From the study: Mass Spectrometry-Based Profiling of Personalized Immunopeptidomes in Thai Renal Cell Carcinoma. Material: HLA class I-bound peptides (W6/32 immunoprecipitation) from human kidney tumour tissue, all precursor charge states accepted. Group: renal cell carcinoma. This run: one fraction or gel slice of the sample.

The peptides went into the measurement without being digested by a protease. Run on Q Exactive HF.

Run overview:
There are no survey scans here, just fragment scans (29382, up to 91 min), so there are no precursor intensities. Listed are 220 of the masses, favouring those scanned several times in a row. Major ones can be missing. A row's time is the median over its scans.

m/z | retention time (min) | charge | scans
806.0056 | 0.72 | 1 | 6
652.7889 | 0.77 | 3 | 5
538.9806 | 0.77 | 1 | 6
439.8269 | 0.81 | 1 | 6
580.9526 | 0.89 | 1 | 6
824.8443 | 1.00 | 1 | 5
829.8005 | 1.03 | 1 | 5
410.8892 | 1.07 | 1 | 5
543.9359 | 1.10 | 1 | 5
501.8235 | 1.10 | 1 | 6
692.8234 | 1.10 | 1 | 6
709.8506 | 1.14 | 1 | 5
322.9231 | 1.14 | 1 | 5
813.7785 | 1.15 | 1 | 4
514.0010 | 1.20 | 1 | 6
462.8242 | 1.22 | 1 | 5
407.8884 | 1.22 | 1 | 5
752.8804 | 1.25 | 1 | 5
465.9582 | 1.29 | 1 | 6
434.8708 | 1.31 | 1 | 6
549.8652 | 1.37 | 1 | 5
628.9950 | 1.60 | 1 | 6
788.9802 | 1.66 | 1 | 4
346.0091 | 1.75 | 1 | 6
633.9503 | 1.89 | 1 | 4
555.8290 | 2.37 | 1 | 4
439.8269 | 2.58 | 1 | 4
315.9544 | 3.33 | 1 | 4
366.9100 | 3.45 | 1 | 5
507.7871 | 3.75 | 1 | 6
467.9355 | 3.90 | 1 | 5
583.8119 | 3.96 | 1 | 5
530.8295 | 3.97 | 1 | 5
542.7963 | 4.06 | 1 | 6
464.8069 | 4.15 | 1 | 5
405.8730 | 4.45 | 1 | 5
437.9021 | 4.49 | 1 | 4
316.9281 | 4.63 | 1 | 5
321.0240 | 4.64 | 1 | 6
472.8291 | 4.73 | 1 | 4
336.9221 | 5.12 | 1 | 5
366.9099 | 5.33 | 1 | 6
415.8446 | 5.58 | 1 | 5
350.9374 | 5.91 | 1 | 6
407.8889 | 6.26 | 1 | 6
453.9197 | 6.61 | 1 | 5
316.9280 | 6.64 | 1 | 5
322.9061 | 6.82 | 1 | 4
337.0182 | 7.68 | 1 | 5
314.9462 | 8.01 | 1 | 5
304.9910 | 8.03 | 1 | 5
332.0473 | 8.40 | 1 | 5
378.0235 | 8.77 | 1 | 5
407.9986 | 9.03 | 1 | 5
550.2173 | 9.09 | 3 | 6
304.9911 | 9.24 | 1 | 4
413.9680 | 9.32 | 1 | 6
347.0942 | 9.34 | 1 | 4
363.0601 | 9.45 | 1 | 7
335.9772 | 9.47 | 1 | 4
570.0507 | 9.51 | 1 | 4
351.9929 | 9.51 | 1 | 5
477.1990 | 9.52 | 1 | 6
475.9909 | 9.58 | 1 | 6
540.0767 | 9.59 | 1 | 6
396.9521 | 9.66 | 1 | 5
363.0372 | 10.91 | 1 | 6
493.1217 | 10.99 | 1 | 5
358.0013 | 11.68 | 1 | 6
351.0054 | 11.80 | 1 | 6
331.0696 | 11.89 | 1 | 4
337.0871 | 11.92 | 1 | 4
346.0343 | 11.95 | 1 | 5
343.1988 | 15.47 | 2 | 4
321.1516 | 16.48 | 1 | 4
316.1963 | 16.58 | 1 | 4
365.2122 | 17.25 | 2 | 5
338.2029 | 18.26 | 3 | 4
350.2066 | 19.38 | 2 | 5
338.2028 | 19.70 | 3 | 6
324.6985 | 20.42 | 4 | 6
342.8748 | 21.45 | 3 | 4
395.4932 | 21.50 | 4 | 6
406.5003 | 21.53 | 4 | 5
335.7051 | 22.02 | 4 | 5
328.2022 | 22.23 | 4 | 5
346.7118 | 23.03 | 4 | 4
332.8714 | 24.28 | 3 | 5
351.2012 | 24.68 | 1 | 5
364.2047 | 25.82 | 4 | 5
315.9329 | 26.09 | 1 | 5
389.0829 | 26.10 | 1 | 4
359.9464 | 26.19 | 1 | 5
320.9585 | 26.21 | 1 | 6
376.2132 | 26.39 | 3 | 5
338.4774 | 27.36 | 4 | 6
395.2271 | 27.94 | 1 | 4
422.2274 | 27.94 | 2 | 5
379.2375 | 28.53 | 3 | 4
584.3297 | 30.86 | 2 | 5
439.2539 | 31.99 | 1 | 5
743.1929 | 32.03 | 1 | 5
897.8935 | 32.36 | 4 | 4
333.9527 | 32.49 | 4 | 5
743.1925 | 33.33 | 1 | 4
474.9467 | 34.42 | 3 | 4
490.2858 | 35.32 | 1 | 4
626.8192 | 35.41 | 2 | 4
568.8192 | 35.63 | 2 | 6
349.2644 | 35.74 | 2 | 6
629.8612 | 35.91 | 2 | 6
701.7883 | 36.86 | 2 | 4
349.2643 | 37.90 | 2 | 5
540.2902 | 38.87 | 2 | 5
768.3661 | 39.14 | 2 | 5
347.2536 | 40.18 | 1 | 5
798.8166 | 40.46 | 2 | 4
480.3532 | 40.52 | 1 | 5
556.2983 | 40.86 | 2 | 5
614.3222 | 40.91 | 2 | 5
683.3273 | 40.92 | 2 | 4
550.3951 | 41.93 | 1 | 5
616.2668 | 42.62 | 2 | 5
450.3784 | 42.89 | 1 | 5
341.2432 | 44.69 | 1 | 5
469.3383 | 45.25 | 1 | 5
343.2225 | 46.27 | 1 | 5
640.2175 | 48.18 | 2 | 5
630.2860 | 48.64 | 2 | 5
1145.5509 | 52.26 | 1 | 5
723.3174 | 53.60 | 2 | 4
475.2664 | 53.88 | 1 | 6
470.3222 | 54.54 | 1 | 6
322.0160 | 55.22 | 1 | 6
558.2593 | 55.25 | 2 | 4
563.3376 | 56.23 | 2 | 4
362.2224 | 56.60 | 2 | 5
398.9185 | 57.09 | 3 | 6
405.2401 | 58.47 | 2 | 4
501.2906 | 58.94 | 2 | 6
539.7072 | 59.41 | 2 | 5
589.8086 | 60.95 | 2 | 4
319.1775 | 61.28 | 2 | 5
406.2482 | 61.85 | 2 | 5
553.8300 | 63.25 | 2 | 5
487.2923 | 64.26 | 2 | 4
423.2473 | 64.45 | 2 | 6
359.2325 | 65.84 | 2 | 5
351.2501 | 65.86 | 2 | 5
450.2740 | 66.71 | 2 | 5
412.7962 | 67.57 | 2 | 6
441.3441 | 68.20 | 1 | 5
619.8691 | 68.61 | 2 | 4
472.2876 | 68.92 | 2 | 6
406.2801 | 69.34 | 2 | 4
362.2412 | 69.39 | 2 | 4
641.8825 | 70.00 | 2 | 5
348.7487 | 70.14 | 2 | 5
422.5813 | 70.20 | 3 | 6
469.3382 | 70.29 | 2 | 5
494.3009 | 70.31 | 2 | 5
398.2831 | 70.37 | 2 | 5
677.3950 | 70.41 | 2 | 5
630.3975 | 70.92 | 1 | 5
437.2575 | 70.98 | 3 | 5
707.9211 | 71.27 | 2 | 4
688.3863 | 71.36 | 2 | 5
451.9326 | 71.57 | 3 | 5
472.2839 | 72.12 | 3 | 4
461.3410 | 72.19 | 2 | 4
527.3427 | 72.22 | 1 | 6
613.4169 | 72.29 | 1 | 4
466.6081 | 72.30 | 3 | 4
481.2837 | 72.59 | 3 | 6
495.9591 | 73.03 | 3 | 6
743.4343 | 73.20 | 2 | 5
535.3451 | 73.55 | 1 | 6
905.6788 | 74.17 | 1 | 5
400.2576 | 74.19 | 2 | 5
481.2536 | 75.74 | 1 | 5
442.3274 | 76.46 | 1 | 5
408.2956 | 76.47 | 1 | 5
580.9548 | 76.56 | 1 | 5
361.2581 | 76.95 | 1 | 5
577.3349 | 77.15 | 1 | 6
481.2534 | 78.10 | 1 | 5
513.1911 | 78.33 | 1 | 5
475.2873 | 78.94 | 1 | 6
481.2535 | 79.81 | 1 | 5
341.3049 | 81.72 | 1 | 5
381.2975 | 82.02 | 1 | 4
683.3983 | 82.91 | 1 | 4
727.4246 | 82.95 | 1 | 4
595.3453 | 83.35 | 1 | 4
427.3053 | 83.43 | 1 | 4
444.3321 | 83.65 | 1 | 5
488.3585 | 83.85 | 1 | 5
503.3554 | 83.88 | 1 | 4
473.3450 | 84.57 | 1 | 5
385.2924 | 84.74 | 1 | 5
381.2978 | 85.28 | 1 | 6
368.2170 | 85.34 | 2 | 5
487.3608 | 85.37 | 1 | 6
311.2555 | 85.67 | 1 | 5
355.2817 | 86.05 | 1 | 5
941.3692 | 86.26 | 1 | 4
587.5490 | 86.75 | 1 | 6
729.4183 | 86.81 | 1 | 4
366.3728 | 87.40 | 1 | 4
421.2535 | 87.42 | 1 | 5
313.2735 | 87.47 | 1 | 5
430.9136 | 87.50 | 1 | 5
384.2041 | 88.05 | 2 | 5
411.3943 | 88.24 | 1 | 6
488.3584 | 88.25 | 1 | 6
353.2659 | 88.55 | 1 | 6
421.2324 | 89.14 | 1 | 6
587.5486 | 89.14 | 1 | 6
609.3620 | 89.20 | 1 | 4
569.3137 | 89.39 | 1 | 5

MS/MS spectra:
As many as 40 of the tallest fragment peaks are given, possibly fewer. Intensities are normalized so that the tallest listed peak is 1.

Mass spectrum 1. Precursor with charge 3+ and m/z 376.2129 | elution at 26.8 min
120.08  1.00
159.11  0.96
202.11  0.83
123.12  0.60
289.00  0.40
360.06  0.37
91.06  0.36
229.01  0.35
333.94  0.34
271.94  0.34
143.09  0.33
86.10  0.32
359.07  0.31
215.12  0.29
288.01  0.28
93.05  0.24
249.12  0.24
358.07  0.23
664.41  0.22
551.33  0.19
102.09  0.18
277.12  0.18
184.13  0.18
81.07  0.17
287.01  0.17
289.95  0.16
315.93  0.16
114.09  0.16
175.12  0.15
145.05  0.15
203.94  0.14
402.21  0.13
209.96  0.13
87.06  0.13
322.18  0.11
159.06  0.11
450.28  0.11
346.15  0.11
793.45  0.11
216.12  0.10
Fragment ions: {"y1 +R": 175.12, "y3 +FK": 450.28, "y4 +T": 551.33, "y5 +L": 664.41, "y6 +E": 793.45, "a2": 159.11, "imm L/I": 86.10, "imm F": 120.08}
Best candidate: SVFELTFKR (confidence 0.99)
Protein: Vacuolar protein sorting-associated protein 8 homolog (VPS8, Q8N3P4)

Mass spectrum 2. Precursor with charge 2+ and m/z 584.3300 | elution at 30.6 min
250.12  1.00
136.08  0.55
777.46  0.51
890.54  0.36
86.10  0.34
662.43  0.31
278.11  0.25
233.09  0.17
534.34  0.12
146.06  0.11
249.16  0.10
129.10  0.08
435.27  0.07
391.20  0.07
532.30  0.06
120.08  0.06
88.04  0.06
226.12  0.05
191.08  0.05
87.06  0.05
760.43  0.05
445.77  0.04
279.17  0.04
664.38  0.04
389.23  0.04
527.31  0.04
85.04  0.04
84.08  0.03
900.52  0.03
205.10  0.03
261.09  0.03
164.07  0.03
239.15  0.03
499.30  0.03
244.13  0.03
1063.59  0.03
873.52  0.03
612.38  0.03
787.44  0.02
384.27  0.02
Fragment ions: {"y2 +FL": 279.17, "y3 +R": 435.27, "y4 +V": 534.34, "y5 +K": 662.43, "y6 +D": 777.46, "y6 2+": 389.23, "y7 +I": 890.54, "y7 2+": 445.77, "y8 2+ +Y": 527.31, "b2 +NY": 278.11, "b3 +I": 391.20, "y6-NH3": 760.43, "y7-NH3": 873.52, "b2-NH3": 261.09, "a1": 87.06, "a2": 250.12, "int(DK)": 244.13, "int(KVR)": 384.27, "int(DKVR)": 499.30, "imm K-NH3": 84.08, "imm L/I": 86.10, "imm D": 88.04, "imm F": 120.08, "imm Y": 136.08}
Best candidate: NYIDKVRFL (confidence 0.99)
Protein: Vimentin (VIM, P08670)

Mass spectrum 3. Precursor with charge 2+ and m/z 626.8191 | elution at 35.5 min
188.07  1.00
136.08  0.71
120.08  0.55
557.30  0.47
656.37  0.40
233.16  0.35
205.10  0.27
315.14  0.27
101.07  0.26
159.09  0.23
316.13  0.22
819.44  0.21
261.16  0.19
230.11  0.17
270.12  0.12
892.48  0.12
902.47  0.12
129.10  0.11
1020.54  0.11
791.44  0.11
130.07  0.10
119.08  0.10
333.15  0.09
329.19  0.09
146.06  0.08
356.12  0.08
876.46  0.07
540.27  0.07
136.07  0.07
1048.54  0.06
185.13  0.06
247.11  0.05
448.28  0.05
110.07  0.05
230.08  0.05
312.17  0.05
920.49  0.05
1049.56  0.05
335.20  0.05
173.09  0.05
Fragment ions: {"y1 +W": 205.10, "y2 +Q": 333.15, "b2 +TA": 173.09, "b3 +R": 329.19, "b5 +LD": 557.30, "b6 +V": 656.37, "b7 +Y": 819.44, "b8 +T": 920.49, "b9 +Q": 1048.54, "y2-H2O": 315.14, "y2-NH3": 316.13, "b3-NH3": 312.17, "b5-NH3": 540.27, "b8-H2O": 902.47, "a7": 791.44, "a8": 892.48, "a9": 1020.54, "int(TQ)": 230.11, "imm Q": 101.07, "imm Y": 136.08, "imm W": 159.09}
Best candidate: TARLDVYTQW (confidence 0.99)
Protein: Palladin (PALLD, Q8WX93)

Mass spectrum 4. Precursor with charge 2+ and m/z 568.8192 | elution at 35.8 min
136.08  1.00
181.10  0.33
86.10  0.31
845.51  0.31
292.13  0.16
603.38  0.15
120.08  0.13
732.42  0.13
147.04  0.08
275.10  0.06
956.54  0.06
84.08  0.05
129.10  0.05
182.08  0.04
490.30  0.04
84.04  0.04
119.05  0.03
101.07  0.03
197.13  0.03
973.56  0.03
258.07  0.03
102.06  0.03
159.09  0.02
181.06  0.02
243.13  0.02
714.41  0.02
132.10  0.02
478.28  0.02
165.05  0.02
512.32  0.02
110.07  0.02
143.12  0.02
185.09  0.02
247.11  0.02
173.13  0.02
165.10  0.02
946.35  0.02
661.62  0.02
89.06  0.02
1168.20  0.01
Fragment ions: {"y1 +L": 132.10, "y4 +RTT": 490.30, "y5 +L": 603.38, "y6 +E": 732.42, "y7 +L": 845.51, "y8 +Q": 973.56, "b2 +YQ": 292.13, "y6-H2O": 714.41, "y8-NH3": 956.54, "y8-H2O 2+": 478.28, "b2-NH3": 275.10, "int(LE)": 243.13, "int(LELR)": 512.32, "imm E-H2O": 84.04, "imm L/I": 86.10, "imm Q": 101.07, "imm E": 102.06, "imm Y": 136.08}
Best candidate: YQLELRTTL (confidence 0.99)
Protein: HLA class II histocompatibility antigen, DQ beta 1 chain (HLA-DQB1, P01920)

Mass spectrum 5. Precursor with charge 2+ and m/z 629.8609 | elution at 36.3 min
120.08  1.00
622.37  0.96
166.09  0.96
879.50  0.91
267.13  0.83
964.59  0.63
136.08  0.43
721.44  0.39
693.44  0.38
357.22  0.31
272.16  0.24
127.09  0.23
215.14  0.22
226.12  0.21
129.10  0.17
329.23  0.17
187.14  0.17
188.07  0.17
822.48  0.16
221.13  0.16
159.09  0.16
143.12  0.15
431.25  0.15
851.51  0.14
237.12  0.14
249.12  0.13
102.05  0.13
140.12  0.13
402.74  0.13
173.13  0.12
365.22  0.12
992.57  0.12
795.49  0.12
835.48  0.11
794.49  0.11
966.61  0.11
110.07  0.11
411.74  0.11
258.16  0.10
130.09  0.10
Fragment ions: {"y1 +F": 166.09, "y2 +T": 267.13, "b2 +RT": 258.16, "b3 +V": 357.22, "b6 +PPA": 622.37, "b7 +V": 721.44, "b8 +T": 822.48, "b8 2+": 411.74, "b9 +G": 879.50, "b10 +I": 992.57, "y2-H2O": 249.12, "b8-H2O 2+": 402.74, "b9-H2O 2+": 431.25, "a3": 329.23, "a7": 693.44, "a8": 794.49, "a9": 851.51, "a10": 964.59, "int(IT-CO)": 187.14, "int(IT)": 215.14, "int(AVT)": 272.16, "int(VPPA)": 365.22, "imm F": 120.08}
Best candidate: RTVPPAVTGITF (confidence 0.99)
Protein: Fructose-bisphosphate aldolase A (ALDOA, P04075)

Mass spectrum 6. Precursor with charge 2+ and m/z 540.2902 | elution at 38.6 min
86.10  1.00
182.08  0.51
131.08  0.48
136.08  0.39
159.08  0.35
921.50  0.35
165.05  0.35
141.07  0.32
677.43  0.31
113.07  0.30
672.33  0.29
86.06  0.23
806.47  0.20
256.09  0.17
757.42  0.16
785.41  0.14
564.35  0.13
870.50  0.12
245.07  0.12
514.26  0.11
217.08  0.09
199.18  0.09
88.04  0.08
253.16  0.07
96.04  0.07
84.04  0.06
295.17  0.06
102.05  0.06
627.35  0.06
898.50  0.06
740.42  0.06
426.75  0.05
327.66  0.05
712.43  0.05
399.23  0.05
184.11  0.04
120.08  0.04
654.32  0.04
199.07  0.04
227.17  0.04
Fragment ions: {"y1 +Y": 182.08, "y2 +L": 295.17, "y4 +RL": 564.35, "y5 +L": 677.43, "y6 +E": 806.47, "y7 +D": 921.50, "b2 +GT": 159.08, "b6": 672.33, "b7 +L": 785.41, "b8 +L": 898.50, "b2-H2O": 141.07, "b3-H2O": 256.09, "b6-H2O": 654.32, "b6-H2O 2+": 327.66, "a2": 131.08, "a7": 757.42, "a8": 870.50, "int(TD-H2O)": 199.07, "int(LL-CO)": 199.18, "int(TD)": 217.08, "int(LL)": 227.17, "int(DE)": 245.07, "int(ELR)": 399.23, "int(DELR)": 514.26, "imm E-H2O": 84.04, "imm L/I": 86.10, "imm D": 88.04, "imm E": 102.05, "imm Y": 136.08}
Best candidate: GTDELRLLY (confidence 0.99)
Protein: Ribosomal biogenesis protein LAS1L (LAS1L, Q9Y4W2)

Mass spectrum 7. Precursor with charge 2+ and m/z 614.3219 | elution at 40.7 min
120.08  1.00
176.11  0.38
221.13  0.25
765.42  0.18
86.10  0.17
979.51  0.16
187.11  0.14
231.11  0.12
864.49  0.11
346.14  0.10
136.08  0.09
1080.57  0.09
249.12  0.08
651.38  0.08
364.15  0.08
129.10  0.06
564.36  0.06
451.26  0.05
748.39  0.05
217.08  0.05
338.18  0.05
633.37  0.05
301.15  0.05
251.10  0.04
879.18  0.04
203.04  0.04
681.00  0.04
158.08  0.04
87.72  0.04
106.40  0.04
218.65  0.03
Fragment ions: {"y2 +RY": 338.18, "y3 +L": 451.26, "y4 +I": 564.36, "y5 +S": 651.38, "y6 +N": 765.42, "y7 +V": 864.49, "y8 +D": 979.51, "y9 +T": 1080.57, "b2 +FT": 249.12, "b3 +D": 364.15, "y5-H2O": 633.37, "y6-NH3": 748.39, "b2-H2O": 231.11, "b3-H2O": 346.14, "a2": 221.13, "int(TD)": 217.08, "int(VNS)": 301.15, "imm L/I": 86.10, "imm F": 120.08, "imm Y": 136.08}
Best candidate: FTDVNSILRY (confidence 0.99)
Protein: Bifunctional glutamate/proline--tRNA ligase (EPRS1, P07814)

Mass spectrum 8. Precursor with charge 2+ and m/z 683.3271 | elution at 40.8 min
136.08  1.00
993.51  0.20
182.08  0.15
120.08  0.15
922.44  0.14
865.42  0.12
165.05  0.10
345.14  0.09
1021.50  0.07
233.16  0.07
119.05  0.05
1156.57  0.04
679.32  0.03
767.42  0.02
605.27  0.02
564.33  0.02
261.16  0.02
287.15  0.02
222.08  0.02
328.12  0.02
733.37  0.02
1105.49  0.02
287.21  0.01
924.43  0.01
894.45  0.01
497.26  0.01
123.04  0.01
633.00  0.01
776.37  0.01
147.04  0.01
Fragment ions: {"y1 +Y": 182.08, "y2 +Y": 345.14, "y9": 1105.49, "b2 +FI": 261.16, "b4 +FR": 564.33, "b7 +EGD": 865.42, "b8 +G": 922.44, "b9 +V": 1021.50, "b6-NH3": 733.37, "a2": 233.16, "a9": 993.51, "imm F": 120.08, "imm Y": 136.08}
Best candidate: FIFREGDGVYY (confidence 0.99)
Protein: RNA polymerase II-associated factor 1 homolog (PAF1, Q8N7H5)

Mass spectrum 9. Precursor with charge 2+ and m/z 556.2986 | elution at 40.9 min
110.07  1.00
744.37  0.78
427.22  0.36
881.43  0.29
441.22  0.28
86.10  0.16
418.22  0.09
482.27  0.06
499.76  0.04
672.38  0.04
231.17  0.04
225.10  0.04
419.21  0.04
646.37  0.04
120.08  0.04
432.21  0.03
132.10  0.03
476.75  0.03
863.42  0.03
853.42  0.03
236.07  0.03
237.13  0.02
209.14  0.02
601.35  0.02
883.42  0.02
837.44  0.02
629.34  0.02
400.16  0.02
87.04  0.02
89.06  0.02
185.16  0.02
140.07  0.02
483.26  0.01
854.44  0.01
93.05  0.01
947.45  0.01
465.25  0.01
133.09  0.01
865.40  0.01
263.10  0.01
Fragment ions: {"y1 +I": 132.10, "y2 +V": 231.17, "b4": 482.27, "b5 +F": 629.34, "b6 +D": 744.37, "b7 +H": 881.43, "b7 2+": 441.22, "b7-H2O": 863.42, "b7-H2O 2+": 432.21, "a5": 601.35, "int(HV-CO)": 209.14, "int(HV)": 237.13, "int(FD)": 263.10, "int(FDH)": 400.16, "imm L/I": 86.10, "imm H": 110.07, "imm F": 120.08}
Best candidate: (pyro)-QTIRFDHVI (confidence 0.99)
Protein: Complement C1q subcomponent subunit B (C1QB, P02746)

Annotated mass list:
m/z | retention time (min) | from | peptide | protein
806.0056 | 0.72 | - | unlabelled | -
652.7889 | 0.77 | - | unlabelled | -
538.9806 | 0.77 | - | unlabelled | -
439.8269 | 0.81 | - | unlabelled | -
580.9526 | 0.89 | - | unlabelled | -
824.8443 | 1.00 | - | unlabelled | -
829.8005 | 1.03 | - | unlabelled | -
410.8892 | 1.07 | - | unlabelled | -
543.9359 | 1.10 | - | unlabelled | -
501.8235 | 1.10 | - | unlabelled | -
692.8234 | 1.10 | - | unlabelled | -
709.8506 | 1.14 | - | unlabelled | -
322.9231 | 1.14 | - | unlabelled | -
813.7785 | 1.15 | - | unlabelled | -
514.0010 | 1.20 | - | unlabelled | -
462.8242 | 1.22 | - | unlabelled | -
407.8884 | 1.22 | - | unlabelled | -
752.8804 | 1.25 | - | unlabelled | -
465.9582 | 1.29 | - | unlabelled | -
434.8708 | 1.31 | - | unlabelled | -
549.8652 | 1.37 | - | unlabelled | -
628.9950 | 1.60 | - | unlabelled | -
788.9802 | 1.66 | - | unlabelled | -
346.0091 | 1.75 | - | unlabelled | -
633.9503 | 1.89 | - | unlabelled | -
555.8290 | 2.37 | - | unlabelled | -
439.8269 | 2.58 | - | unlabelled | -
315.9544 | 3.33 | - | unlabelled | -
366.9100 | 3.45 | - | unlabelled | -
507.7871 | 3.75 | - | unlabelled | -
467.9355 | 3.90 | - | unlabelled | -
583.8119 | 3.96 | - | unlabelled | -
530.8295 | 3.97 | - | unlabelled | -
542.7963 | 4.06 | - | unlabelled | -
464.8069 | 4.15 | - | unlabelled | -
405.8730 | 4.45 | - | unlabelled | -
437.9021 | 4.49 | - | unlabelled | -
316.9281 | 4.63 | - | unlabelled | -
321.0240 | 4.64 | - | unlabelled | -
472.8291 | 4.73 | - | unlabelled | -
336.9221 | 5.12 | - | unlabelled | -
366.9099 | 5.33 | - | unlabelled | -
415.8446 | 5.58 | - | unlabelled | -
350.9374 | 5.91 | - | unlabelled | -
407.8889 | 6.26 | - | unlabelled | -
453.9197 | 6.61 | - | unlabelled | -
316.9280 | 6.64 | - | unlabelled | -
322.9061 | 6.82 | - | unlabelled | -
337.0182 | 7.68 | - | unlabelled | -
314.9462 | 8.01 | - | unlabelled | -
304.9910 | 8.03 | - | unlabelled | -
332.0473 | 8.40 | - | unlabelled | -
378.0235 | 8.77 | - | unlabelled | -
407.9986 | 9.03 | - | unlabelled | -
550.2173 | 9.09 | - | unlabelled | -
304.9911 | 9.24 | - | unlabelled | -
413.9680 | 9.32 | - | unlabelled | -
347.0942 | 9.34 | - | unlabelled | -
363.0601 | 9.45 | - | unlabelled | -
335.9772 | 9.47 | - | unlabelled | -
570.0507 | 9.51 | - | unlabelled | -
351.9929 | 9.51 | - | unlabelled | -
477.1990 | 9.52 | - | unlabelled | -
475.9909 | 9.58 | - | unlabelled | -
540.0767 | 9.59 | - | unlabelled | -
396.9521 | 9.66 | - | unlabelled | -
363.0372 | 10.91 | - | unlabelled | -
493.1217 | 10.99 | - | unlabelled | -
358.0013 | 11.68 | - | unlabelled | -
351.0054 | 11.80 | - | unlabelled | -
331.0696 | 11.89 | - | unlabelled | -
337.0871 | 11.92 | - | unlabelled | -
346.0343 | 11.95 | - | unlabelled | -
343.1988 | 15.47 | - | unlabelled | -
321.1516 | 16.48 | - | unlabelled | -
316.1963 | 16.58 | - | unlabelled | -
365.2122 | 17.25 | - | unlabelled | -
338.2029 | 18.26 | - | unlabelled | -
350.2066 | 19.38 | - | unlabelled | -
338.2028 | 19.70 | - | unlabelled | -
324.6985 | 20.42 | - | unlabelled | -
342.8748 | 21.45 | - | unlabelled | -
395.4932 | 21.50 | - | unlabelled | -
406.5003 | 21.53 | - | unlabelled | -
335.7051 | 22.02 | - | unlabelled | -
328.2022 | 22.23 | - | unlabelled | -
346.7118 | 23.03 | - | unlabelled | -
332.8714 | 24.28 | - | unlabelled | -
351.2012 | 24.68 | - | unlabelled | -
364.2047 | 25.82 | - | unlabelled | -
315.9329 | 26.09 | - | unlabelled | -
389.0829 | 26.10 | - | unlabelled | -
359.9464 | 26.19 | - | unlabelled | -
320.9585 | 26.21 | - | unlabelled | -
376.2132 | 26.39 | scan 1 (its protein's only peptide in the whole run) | SVFELTFKR | VPS8 (rests on one peptide)
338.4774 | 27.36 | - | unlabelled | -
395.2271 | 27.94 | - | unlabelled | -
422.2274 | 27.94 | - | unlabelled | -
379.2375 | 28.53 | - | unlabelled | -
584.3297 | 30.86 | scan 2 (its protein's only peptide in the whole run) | NYIDKVRFL | VIM (rests on one peptide)
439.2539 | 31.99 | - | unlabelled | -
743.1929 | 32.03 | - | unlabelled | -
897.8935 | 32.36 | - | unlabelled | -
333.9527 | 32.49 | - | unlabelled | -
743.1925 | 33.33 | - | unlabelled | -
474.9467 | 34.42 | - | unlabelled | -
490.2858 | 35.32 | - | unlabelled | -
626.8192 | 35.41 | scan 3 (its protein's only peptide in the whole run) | TARLDVYTQW | PALLD (rests on one peptide)
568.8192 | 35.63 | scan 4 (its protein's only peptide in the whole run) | YQLELRTTL | HLA-DQB1 (rests on one peptide)
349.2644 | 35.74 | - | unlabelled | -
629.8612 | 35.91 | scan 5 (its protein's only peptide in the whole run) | RTVPPAVTGITF | ALDOA (rests on one peptide)
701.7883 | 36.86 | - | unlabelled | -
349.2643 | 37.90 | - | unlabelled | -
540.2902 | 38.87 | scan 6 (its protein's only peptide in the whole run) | GTDELRLLY | LAS1L (rests on one peptide)
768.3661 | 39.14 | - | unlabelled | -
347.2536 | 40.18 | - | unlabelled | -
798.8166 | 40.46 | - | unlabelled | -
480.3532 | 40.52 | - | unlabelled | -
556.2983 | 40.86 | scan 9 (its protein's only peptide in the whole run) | (pyro)-QTIRFDHVI | C1QB (rests on one peptide)
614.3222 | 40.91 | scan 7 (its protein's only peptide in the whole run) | FTDVNSILRY | EPRS1 (rests on one peptide)
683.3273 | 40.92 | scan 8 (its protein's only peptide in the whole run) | FIFREGDGVYY | PAF1 (rests on one peptide)
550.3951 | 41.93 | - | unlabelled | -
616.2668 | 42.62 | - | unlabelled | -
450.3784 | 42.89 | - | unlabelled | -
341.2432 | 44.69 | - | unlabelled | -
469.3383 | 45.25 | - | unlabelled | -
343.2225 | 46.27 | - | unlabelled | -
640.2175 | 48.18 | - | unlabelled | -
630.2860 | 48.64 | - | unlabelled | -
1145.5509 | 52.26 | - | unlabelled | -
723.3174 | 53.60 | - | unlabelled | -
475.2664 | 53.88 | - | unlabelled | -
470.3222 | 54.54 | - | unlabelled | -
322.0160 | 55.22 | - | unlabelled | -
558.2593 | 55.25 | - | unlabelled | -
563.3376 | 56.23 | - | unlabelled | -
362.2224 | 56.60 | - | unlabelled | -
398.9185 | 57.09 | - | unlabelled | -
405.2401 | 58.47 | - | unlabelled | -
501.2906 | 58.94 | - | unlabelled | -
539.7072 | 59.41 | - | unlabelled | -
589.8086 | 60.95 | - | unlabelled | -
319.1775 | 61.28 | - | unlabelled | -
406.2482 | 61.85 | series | probably an ethoxylated polymer, one of a series with steps of C2H4O | -
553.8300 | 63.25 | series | probably an ethoxylated polymer, one of a series with steps of C2H4O | -
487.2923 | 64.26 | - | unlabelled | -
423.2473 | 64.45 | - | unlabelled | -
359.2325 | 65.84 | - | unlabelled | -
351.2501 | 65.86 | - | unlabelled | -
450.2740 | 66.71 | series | probably an ethoxylated polymer, one of a series with steps of C2H4O | -
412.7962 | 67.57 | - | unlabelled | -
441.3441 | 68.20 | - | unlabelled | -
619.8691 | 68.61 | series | probably an ethoxylated polymer, one of a series with steps of C2H4O | -
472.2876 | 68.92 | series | probably an ethoxylated polymer, one of a series with steps of C2H4O | -
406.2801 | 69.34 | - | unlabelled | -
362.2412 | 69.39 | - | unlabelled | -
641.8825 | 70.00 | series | probably an ethoxylated polymer, one of a series with steps of C2H4O | -
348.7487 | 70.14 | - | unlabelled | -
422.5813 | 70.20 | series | probably an ethoxylated polymer, one of a series with steps of C2H4O | -
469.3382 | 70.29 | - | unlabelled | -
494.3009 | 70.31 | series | probably an ethoxylated polymer, one of a series with steps of C2H4O | -
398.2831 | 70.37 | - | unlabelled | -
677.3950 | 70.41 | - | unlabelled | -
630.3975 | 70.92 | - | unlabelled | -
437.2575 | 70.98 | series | probably an ethoxylated polymer, one of a series with steps of C2H4O | -
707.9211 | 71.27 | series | probably an ethoxylated polymer, one of a series with steps of C2H4O | -
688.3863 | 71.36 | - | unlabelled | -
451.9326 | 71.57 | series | probably an ethoxylated polymer, one of a series with steps of C2H4O | -
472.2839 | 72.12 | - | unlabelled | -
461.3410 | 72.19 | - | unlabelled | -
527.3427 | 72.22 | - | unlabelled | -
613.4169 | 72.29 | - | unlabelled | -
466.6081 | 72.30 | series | probably an ethoxylated polymer, one of a series with steps of C2H4O | -
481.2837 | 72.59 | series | probably an ethoxylated polymer, one of a series with steps of C2H4O | -
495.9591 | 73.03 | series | probably an ethoxylated polymer, one of a series with steps of C2H4O | -
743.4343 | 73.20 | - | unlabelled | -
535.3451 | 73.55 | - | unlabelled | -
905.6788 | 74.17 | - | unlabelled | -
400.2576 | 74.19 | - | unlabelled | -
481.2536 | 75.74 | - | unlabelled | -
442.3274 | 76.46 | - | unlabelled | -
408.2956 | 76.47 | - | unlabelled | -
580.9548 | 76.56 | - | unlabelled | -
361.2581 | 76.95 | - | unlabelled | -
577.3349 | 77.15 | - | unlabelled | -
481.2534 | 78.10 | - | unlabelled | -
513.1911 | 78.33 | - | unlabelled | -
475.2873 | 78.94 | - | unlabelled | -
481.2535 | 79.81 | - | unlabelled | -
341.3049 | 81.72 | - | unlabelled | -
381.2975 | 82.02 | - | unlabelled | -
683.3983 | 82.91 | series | probably an ethoxylated polymer, one of a series with steps of C2H4O | -
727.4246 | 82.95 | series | probably an ethoxylated polymer, one of a series with steps of C2H4O | -
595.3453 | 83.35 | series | probably an ethoxylated polymer, one of a series with steps of C2H4O | -
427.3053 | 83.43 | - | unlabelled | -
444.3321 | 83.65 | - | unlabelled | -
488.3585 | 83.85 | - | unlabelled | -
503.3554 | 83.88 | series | probably an ethoxylated polymer, one of a series with steps of C2H4O | -
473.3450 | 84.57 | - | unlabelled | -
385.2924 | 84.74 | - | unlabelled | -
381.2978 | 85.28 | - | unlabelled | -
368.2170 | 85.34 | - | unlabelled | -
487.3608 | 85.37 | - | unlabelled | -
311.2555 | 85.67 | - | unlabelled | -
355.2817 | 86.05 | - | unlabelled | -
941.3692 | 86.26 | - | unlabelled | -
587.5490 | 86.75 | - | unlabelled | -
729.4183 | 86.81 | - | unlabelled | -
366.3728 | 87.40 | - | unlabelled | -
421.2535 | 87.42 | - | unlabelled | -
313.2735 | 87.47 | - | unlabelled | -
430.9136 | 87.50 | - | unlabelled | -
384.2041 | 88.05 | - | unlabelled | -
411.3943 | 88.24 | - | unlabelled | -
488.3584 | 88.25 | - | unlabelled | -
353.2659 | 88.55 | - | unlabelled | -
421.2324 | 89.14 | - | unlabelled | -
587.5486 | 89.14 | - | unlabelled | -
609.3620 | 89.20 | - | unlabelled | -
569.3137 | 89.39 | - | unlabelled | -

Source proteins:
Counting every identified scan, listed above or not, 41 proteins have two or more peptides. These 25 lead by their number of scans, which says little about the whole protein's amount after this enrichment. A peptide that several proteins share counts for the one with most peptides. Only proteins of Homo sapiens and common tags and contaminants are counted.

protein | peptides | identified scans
Dynein light chain roadblock-type 1 (DYNLRB1, Q9NP97) | 2 | 9
Glutathione peroxidase 3 (GPX3, P22352) | 3 | 7
Nesprin-2 (SYNE2, Q8WXH0) (or a close relative) | 2 | 7
Renin receptor (ATP6AP2, O75787) | 2 | 7
Annexin A11 (ANXA11, P50995) | 2 | 6
Hemoglobin subunit alpha (HBA1, P69905) | 3 | 5
Integrin alpha-V (ITGAV, P06756) | 3 | 4
Collagen alpha-2(VI) chain (COL6A2, P12110) | 2 | 4
Perilipin-2 (PLIN2, Q99541) | 2 | 4
Signal transducer and activator of transcription 1-alpha/beta (STAT1, P42224) | 2 | 4
HLA class I histocompatibility antigen, A alpha chain (HLA-A, P04439) | 2 | 4
Sterol O-acyltransferase 1 (SOAT1, P35610) | 3 | 3
Multifunctional procollagen lysine hydroxylase and glycosyltransferase LH3 (PLOD3, O60568) | 2 | 3
Neuroblast differentiation-associated protein AHNAK (AHNAK, Q09666) | 2 | 3
Small ribosomal subunit protein RACK1 (RACK1, P63244) | 2 | 3
Histone-binding protein RBBP4 (RBBP4, Q09028) (or a close relative) | 2 | 3
Biogenesis of lysosome-related organelles complex 1 subunit 1 (BLOC1S1, P78537) | 2 | 3
Protein C-ets-1 (ETS1, P14921) | 2 | 3
Filamin-A (FLNA, P21333) | 2 | 3
Heterogeneous nuclear ribonucleoprotein F (HNRNPF, P52597) | 2 | 3
Translocating chain-associated membrane protein 1 (TRAM1, Q15629) | 2 | 3
Dihydropyrimidinase-related protein 3 (DPYSL3, Q14195) | 2 | 3
Albumin (ALB, P02769, Bos taurus), a common contaminant | 2 | 3
Inositol 1,4,5-trisphosphate-gated calcium channel ITPR3 (ITPR3, Q14573) | 2 | 2
Dolichyl-diphosphooligosaccharide--protein glycosyltransferase subunit MAGT1 (MAGT1, Q9H0U3) | 2 | 2